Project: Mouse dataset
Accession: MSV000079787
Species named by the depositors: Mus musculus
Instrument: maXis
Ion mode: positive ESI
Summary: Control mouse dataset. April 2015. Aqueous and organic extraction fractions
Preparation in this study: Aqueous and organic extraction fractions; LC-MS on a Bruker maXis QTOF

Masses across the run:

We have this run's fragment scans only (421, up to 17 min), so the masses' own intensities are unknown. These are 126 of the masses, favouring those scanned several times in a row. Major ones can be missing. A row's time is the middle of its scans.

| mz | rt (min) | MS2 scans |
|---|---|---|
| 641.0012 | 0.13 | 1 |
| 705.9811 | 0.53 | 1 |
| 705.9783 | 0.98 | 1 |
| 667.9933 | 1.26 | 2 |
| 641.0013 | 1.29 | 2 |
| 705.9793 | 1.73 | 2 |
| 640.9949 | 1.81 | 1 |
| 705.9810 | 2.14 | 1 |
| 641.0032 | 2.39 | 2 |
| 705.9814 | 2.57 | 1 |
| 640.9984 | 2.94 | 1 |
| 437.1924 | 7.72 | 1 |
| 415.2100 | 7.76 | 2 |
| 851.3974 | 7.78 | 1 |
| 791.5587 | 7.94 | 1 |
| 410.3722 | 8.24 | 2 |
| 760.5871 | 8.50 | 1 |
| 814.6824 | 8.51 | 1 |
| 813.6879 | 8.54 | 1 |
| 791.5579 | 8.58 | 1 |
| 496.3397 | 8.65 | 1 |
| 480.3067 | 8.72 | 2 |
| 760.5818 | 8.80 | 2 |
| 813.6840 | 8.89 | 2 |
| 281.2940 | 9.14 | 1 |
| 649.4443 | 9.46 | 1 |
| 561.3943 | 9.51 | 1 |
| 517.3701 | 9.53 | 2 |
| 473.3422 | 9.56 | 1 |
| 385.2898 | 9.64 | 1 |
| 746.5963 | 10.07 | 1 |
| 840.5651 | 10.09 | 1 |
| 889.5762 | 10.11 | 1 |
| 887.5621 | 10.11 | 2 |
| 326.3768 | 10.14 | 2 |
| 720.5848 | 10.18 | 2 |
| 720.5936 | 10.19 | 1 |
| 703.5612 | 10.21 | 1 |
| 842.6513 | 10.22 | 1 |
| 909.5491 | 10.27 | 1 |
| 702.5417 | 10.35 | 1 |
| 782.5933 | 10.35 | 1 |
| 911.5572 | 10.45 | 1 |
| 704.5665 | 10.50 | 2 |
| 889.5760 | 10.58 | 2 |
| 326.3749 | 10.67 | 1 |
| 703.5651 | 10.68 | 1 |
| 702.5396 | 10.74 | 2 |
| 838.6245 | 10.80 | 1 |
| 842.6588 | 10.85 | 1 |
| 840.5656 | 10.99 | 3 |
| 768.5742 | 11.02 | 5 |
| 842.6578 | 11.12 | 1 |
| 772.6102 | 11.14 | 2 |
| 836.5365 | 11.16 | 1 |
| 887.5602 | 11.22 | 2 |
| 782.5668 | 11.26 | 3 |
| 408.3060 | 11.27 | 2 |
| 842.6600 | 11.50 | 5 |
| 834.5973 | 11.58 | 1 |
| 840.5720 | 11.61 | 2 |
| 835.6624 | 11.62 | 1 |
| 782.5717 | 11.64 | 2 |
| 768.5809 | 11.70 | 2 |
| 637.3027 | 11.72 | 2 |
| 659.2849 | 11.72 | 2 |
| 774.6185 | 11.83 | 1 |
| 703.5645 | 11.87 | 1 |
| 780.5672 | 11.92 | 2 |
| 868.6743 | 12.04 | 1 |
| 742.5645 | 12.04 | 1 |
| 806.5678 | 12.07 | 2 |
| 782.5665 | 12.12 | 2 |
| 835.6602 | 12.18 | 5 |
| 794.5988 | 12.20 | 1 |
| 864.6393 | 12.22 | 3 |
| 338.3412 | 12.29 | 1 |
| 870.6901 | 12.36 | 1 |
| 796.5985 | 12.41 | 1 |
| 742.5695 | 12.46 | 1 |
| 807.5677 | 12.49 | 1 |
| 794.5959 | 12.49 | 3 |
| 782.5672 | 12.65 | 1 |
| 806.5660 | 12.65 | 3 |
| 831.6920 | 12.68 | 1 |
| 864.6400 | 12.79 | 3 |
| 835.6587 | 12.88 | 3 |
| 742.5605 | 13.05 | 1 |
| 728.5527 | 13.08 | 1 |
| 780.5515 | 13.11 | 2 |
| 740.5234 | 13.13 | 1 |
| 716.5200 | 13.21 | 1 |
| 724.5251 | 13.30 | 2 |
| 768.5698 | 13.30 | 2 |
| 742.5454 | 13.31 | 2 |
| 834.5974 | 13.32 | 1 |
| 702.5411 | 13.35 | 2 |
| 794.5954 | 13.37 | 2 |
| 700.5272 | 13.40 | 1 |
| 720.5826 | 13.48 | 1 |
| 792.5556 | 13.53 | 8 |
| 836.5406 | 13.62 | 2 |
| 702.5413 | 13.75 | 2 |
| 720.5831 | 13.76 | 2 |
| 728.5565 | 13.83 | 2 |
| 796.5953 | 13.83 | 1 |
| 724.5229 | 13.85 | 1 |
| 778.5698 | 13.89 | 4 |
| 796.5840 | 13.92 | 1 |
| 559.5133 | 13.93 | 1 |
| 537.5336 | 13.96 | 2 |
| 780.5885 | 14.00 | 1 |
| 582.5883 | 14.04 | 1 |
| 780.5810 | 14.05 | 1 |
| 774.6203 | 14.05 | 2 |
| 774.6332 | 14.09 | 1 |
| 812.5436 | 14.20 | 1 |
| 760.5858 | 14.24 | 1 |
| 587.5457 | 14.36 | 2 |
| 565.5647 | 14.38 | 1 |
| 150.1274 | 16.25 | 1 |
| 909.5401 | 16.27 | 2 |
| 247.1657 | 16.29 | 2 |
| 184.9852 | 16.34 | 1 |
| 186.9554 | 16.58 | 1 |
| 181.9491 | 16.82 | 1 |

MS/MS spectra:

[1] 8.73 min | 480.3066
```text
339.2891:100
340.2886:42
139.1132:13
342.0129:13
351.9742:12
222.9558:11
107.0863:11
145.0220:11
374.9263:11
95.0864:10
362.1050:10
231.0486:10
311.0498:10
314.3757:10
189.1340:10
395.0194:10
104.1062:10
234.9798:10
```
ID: Fragments are those of a lysophosphatidylethanolamine. Mass fits LPE 18:1, C23H46NO7P, as [M+H]+.
Peak assignments: 339.2891 C21H39O3+ | 107.0863 C8H11+ | 95.0864 C7H11+

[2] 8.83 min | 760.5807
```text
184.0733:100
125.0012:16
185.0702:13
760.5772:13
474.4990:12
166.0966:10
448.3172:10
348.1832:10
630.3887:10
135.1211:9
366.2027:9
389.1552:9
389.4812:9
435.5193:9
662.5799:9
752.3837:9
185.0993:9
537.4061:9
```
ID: PC 34:1, C42H82NO8P, [M+H]+; phosphatidylcholine by its class-specific fragments. Sum composition; the individual chains are not resolved.
Peak assignments: 760.5772 C42H83NO8P+ precursor | 662.5799 C38H81NO5P+ (C4H2O3 lost) | 474.4990 C33H64N+ | 448.3172 C23H47NO5P+

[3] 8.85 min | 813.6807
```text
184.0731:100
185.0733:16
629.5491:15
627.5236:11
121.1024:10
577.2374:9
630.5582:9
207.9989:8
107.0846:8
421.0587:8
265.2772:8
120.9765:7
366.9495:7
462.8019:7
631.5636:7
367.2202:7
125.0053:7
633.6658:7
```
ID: SM 42:2;O2, C47H93N2O6P, [M+H]+; sphingomyelin by its class-specific fragments.
Peak assignments: 633.6658 C42H85N2O+ | 630.5582 C37H77NO4P+ | 207.9989 C5H7NO6P+ | 107.0846 C8H11+

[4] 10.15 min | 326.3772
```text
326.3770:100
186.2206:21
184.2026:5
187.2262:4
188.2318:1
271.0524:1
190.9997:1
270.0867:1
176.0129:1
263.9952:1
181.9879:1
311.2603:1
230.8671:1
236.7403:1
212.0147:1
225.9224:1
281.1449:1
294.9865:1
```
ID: [M]+ of C22H48N; a weak lead is Didecyl-dimethylammonium, CCCCCCCCCC[N+](C)(C)CCCCCCCCCC or something close to it. (p = 0.56). Class: Organonitrogen compounds.
Peak assignments: 326.3770 C22H48N+ precursor | 186.2206 C12H28N+

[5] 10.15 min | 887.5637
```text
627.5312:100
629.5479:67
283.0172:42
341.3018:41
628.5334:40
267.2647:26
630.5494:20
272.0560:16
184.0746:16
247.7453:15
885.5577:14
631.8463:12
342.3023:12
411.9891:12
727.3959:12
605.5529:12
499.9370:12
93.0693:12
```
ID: Likely the lipid PI 38:4 (C47H83O13P, [M+H]+). (p = 0.74).
Peak assignments: 629.5479 C41H73O4+ | 627.5312 C41H71O4+ | 605.5529 C39H73O4+ | 341.3018 C21H41O3+ | 93.0693 C7H9+

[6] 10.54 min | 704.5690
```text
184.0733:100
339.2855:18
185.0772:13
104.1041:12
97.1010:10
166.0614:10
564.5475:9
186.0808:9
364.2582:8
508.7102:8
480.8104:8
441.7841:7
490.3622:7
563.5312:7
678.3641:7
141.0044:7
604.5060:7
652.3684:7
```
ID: Tentatively the lipid SM 33:2;O2 (C38H75N2O6P, [M+NH4]+). (p = 0.57).
Peak assignments: 564.5475 C35H70N3O2+ | 490.3622 C26H53NO5P+ | 339.2855 C21H39O3+ | 97.1010 C7H13+

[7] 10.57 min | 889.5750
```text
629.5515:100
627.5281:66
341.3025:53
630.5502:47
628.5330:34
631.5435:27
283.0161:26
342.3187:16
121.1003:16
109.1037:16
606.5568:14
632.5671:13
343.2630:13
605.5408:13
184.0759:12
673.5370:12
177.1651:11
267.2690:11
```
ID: Likely the lipid PI 38:3 (C47H85O13P, [M+H]+). (p = 0.74).
Peak assignments: 673.5370 C42H73O6+ | 629.5515 C41H73O4+ | 343.2630 C23H35O2+ | 341.3025 C21H41O3+ | 283.0161 C15H8O4P+ | 267.2690 C18H35O+ | 121.1003 C9H13+

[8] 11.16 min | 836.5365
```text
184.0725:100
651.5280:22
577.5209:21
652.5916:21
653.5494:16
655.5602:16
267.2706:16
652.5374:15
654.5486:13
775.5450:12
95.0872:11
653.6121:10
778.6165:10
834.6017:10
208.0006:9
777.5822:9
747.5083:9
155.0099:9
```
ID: Tentatively the lipid PS 40:6 (C46H78NO10P, [M+H]+). (p = 0.57).
Peak assignments: 775.5450 C45H78NO7P+• | 653.5494 C43H73O4+ | 155.0099 C3H8O5P+

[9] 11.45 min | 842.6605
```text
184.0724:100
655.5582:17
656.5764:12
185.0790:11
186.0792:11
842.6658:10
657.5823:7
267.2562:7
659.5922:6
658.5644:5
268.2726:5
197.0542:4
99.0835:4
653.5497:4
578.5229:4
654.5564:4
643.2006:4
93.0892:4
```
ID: PC 40:2, C48H92NO8P, [M+H]+; phosphatidylcholine by its class-specific fragments. Only the total of carbons and double bonds is known.
Peak assignments: 842.6658 C48H93NO8P+ precursor | 659.5922 C43H79O4+ | 185.0790 C9H13O4+

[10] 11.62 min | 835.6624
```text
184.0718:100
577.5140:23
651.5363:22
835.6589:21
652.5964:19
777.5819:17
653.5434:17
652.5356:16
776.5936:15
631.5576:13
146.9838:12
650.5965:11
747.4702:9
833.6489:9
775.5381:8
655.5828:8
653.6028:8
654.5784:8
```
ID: Tentatively the lipid SM 44:5;O2 (C49H91N2O6P, [M+H]+). (p = 0.57).
Peak assignments: 835.6589 C49H92N2O6P+ precursor | 777.5819 C45H82N2O6P+ (C4H10 lost) | 776.5936 C46H83NO6P+ (C3H9N lost) | 654.5784 C43H76NO3+ | 651.5363 C35H76N2O6P+ | 146.9838 C4H4O4P+

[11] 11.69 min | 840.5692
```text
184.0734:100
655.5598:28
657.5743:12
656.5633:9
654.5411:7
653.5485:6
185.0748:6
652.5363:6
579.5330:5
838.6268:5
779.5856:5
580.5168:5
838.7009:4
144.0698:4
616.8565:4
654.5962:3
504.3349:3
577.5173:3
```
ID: Likely the lipid PS 40:4 (C46H82NO10P, [M+H]+). (p = 0.74).
Peak assignments: 579.5330 C37H71O4+

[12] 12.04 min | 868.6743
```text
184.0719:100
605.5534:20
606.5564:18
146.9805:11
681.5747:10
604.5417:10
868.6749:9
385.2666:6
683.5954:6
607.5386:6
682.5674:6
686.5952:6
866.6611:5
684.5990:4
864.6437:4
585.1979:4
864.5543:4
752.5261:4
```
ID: Likely the lipid PC 42:3 (C50H94NO8P, [M+H]+). (p = 0.74).
Peak assignments: 868.6749 C50H95NO8P+ precursor | 684.5990 C41H83NO4P+ | 683.5954 C45H79O4+ | 682.5674 C37H81NO7P+ | 681.5747 C38H82O7P+ | 607.5386 C35H76O5P+ | 606.5564 C35H77NO4P+ | 604.5417 C35H75NO4P+

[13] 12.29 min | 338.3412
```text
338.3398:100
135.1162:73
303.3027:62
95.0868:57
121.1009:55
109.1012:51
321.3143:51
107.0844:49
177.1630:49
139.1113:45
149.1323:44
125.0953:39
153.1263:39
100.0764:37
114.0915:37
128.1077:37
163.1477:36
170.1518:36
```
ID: Tentatively the lipid FA 22:1 amide (C22H43NO, [M+H]+). (p = 0.55).
Peak assignments: 338.3398 C22H44NO+ precursor | 321.3143 C22H41O+ (NH3 lost) | 303.3027 C22H39+ (H2O + NH3 lost) | 177.1630 C13H21+ | 163.1477 C12H19+ | 153.1263 C10H17O+ | 149.1323 C11H17+ | 139.1113 C9H15O+ | 135.1162 C10H15+ | 128.1077 C7H14NO+ | 125.0953 C8H13O+ | 121.1009 C9H13+ | 114.0915 C6H12NO+ | 109.1012 C8H13+ | 107.0844 C8H11+ | 100.0764 C5H10NO+

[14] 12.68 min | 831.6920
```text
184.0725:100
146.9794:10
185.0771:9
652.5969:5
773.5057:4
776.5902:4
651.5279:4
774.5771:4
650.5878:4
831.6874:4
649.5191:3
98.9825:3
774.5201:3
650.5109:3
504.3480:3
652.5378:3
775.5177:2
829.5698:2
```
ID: Likely the lipid SM 42:1;O3 (C47H95N2O7P, [M+H]+). (p = 0.74).
Peak assignments: 831.6874 C47H96N2O7P+ precursor | 651.5279 C36H76O7P+

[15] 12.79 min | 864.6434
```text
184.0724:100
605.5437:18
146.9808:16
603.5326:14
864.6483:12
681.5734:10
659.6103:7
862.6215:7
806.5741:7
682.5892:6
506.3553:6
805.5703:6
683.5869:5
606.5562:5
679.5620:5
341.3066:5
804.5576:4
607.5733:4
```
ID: Ion C50H91NO8P+, likely [M+H]+ of C50H90NO8P; structure open. (p = 0.81). Class: Glycerophospholipids.
Peak assignments: 864.6483 C50H91NO8P+ precursor | 805.5703 C47H82O8P+ (C3H9N lost) | 603.5326 C39H71O4+ | 506.3553 C26H53NO6P+

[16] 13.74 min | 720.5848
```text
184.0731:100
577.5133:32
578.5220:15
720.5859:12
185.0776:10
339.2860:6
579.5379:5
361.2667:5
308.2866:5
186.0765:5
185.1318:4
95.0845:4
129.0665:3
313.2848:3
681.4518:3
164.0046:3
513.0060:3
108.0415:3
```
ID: Lipid: PC O-32:0 (C40H82NO7P, [M+H]+).
Peak assignments: 720.5859 C40H83NO7P+ precursor | 578.5220 C33H73NO4P+ | 339.2860 C21H39O3+ | 185.1318 C14H17+

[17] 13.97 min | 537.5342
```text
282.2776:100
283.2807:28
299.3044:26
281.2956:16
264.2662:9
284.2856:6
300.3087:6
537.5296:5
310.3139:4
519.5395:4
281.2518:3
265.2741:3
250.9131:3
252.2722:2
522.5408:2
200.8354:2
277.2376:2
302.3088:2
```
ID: [M+H]+ of C34H68N2O2; a weak lead is N-[2-(hexadecanoylamino)ethyl]hexadecanamide, CCCCCCCCCCCCCCCC(=O)NCCNC(=O)CCCCCCCCCCCCCCC or something close to it. (p = 0.65). Class: Fatty Acyls.
Peak assignments: 537.5296 C34H69N2O2+ precursor | 299.3044 C18H39N2O+ | 282.2776 C18H36NO+ | 281.2956 C18H37N2+ | 264.2662 C18H34N+

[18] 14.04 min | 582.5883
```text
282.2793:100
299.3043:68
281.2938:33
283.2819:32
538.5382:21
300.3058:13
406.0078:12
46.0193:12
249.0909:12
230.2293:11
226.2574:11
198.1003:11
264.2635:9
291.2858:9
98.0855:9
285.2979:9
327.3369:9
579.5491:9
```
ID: [M+NH4]+ of C36H72N2O2; a weak lead is N-[2-(hexadecanoylamino)ethyl]octadecanamide, CCCCCCCCCCCCCCCCCC(=O)NCCNC(=O)CCCCCCCCCCCCCCC or something close to it. A better scan would help confirm this. (p = 0.66).
Peak assignments: 327.3369 C20H43N2O+ | 299.3043 C18H39N2O+ | 282.2793 C18H36NO+ | 281.2938 C18H37N2+

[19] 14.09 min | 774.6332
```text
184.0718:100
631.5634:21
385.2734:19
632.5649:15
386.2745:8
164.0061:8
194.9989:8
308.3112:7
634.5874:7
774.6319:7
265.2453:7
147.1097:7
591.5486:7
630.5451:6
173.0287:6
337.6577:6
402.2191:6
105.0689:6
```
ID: ether phosphatidylcholine; PC O-36:1; C44H88NO7P; [M+H]+.
Peak assignments: 774.6319 C44H89NO7P+ precursor | 634.5874 C37H81NO4P+ | 631.5634 C41H75O4+ | 385.2734 C25H37O3+ | 105.0689 C8H9+

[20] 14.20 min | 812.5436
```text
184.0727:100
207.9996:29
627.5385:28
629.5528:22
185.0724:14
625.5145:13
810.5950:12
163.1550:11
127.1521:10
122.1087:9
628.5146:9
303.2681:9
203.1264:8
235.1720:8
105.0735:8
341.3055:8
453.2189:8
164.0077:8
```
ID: Likely the lipid PS 38:4 (C44H78NO10P, [M+H]+). (p = 0.74).
Peak assignments: 629.5528 C41H73O4+ | 341.3055 C21H41O3+ | 303.2681 C21H35O+ | 207.9996 C5H7NO6P+ | 203.1264 C10H19O4+

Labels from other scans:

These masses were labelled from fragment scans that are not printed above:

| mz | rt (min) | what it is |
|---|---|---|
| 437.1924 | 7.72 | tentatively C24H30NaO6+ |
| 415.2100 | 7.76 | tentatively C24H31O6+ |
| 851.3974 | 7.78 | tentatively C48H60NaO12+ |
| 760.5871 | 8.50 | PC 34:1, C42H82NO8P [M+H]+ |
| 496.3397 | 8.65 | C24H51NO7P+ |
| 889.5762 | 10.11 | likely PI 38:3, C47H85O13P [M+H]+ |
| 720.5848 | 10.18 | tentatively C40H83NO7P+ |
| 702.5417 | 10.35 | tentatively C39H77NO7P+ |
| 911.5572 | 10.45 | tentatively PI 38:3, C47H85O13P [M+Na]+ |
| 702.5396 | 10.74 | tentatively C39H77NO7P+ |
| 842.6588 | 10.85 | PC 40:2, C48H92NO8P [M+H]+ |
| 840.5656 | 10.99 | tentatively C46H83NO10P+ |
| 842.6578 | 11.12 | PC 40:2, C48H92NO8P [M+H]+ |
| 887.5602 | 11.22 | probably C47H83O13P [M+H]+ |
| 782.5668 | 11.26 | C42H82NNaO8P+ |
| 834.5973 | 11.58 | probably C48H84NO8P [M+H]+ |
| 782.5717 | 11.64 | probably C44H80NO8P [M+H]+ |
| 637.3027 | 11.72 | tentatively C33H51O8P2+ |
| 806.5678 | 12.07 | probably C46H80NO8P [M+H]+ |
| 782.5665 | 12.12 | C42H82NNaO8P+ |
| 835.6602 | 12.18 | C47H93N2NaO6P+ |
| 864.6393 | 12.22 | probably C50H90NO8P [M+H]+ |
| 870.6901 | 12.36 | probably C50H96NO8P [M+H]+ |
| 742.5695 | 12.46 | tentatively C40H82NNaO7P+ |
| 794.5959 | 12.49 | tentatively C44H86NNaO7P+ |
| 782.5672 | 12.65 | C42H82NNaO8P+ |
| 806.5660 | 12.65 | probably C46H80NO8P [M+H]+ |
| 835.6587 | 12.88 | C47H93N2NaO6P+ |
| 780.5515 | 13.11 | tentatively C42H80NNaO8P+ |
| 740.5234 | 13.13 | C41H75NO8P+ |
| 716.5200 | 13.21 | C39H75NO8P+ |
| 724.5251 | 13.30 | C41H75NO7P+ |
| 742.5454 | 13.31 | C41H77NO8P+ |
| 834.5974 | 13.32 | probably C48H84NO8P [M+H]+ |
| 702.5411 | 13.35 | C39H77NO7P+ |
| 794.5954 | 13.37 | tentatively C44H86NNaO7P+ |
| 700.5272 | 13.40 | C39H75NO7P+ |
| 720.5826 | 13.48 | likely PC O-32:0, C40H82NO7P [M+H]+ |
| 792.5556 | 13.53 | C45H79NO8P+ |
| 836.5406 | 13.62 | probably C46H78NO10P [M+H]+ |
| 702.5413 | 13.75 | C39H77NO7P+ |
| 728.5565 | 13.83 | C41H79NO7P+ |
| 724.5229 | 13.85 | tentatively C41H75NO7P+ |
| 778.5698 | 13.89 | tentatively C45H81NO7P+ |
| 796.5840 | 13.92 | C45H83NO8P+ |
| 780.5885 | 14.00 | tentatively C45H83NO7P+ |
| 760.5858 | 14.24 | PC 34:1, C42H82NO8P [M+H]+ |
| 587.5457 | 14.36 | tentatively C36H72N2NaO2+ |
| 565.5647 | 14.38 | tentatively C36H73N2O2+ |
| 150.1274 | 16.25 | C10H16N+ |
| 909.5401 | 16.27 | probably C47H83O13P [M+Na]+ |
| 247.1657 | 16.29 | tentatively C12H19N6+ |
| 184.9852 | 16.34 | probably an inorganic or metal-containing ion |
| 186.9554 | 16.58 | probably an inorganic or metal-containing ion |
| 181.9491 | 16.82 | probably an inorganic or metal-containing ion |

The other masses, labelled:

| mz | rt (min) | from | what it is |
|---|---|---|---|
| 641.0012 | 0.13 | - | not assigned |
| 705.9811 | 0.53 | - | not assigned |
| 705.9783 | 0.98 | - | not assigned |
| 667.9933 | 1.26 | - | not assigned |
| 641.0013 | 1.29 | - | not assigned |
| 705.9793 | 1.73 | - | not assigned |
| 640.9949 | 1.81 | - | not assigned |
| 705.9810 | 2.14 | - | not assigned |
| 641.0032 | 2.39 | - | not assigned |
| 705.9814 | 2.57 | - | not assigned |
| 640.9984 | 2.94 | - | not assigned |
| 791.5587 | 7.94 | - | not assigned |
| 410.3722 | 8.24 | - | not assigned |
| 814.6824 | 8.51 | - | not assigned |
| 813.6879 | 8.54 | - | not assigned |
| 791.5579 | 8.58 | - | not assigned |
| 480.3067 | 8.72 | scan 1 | LPE 18:1, C23H46NO7P [M+H]+ |
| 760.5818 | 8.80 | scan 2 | PC 34:1, C42H82NO8P [M+H]+ |
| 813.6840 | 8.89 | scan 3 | SM 42:2;O2, C47H93N2O6P [M+H]+ |
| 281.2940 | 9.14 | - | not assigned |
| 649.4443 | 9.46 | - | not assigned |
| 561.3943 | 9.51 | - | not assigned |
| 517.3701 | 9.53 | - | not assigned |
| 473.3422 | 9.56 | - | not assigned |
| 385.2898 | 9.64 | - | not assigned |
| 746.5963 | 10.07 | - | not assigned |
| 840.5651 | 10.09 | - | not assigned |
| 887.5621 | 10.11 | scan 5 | likely PI 38:4, C47H83O13P [M+H]+ |
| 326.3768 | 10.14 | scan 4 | tentatively Didecyl-dimethylammonium or an isomer, C22H48N [M]+, usually a lab contaminant |
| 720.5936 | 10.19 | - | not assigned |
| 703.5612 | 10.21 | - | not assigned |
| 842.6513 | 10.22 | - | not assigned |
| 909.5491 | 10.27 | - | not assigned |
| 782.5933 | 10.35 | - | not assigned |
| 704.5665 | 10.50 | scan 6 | tentatively SM 33:2;O2, C38H75N2O6P [M+NH4]+ |
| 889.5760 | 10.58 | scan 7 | likely PI 38:3, C47H85O13P [M+H]+ |
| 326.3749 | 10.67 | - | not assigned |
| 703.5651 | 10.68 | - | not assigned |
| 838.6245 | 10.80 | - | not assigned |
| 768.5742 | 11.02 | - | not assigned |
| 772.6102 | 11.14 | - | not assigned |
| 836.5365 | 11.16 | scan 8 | tentatively PS 40:6, C46H78NO10P [M+H]+ |
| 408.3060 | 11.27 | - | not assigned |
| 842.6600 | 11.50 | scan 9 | PC 40:2, C48H92NO8P [M+H]+ |
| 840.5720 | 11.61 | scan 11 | likely PS 40:4, C46H82NO10P [M+H]+ |
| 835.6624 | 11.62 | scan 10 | tentatively SM 44:5;O2, C49H91N2O6P [M+H]+ |
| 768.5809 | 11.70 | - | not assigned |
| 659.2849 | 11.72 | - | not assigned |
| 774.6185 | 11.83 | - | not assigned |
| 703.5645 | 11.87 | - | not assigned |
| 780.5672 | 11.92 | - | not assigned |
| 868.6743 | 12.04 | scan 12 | likely PC 42:3, C50H94NO8P [M+H]+ |
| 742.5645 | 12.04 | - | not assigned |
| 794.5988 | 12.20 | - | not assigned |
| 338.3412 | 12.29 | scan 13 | tentatively FA 22:1 amide, C22H43NO [M+H]+, usually a lab contaminant |
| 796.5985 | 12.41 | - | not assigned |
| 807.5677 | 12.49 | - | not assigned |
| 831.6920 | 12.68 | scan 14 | likely SM 42:1;O3, C47H95N2O7P [M+H]+ |
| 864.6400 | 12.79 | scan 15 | probably C50H90NO8P [M+H]+ |
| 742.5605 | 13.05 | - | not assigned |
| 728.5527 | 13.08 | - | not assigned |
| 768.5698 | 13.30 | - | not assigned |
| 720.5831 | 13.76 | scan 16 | PC O-32:0, C40H82NO7P [M+H]+ |
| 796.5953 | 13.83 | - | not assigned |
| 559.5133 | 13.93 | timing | probably [M+Na]+ of the molecule that gives 537.5336 (tentatively N-[2-(hexadecanoylamino)ethyl]hexadecanamide or an isomer), usually a lab contaminant |
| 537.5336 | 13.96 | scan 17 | tentatively N-[2-(hexadecanoylamino)ethyl]hexadecanamide or an isomer, C34H68N2O2 [M+H]+, usually a lab contaminant |
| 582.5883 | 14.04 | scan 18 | tentatively N-[2-(hexadecanoylamino)ethyl]octadecanamide or an isomer, C36H72N2O2 [M+NH4]+, usually a lab contaminant |
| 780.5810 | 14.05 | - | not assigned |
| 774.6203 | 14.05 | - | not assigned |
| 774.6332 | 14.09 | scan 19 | PC O-36:1, C44H88NO7P [M+H]+ |
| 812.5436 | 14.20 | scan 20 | likely PS 38:4, C44H78NO10P [M+H]+ |

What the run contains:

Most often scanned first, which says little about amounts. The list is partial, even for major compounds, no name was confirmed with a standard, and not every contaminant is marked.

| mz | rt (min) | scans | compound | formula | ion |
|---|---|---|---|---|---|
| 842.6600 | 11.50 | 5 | PC 40:2 | C48H92NO8P | [M+H]+ |
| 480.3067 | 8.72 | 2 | LPE 18:1 | C23H46NO7P | [M+H]+ |
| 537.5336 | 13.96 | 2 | tentatively N-[2-(hexadecanoylamino)ethyl]hexadecanamide or an isomer, usually a lab contaminant | C34H68N2O2 | [M+H]+ |
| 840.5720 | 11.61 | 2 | likely PS 40:4 | C46H82NO10P | [M+H]+ |
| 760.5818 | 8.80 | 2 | PC 34:1 | C42H82NO8P | [M+H]+ |
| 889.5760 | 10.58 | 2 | likely PI 38:3 | C47H85O13P | [M+H]+ |
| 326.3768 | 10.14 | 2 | tentatively Didecyl-dimethylammonium or an isomer, usually a lab contaminant | C22H48N | [M]+ |
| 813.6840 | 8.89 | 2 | SM 42:2;O2 | C47H93N2O6P | [M+H]+ |
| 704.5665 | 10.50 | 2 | tentatively SM 33:2;O2 | C38H75N2O6P | [M+NH4]+ |
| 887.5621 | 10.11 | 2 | likely PI 38:4 | C47H83O13P | [M+H]+ |
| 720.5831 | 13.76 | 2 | PC O-32:0 | C40H82NO7P | [M+H]+ |
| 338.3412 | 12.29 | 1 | tentatively FA 22:1 amide, usually a lab contaminant | C22H43NO | [M+H]+ |
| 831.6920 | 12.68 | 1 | likely SM 42:1;O3 | C47H95N2O7P | [M+H]+ |
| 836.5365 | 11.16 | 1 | tentatively PS 40:6 | C46H78NO10P | [M+H]+ |
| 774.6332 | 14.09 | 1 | PC O-36:1 | C44H88NO7P | [M+H]+ |
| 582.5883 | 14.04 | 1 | tentatively N-[2-(hexadecanoylamino)ethyl]octadecanamide or an isomer, usually a lab contaminant | C36H72N2O2 | [M+NH4]+ |
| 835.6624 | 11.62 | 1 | tentatively SM 44:5;O2 | C49H91N2O6P | [M+H]+ |
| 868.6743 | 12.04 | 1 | likely PC 42:3 | C50H94NO8P | [M+H]+ |
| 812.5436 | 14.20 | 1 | likely PS 38:4 | C44H78NO10P | [M+H]+ |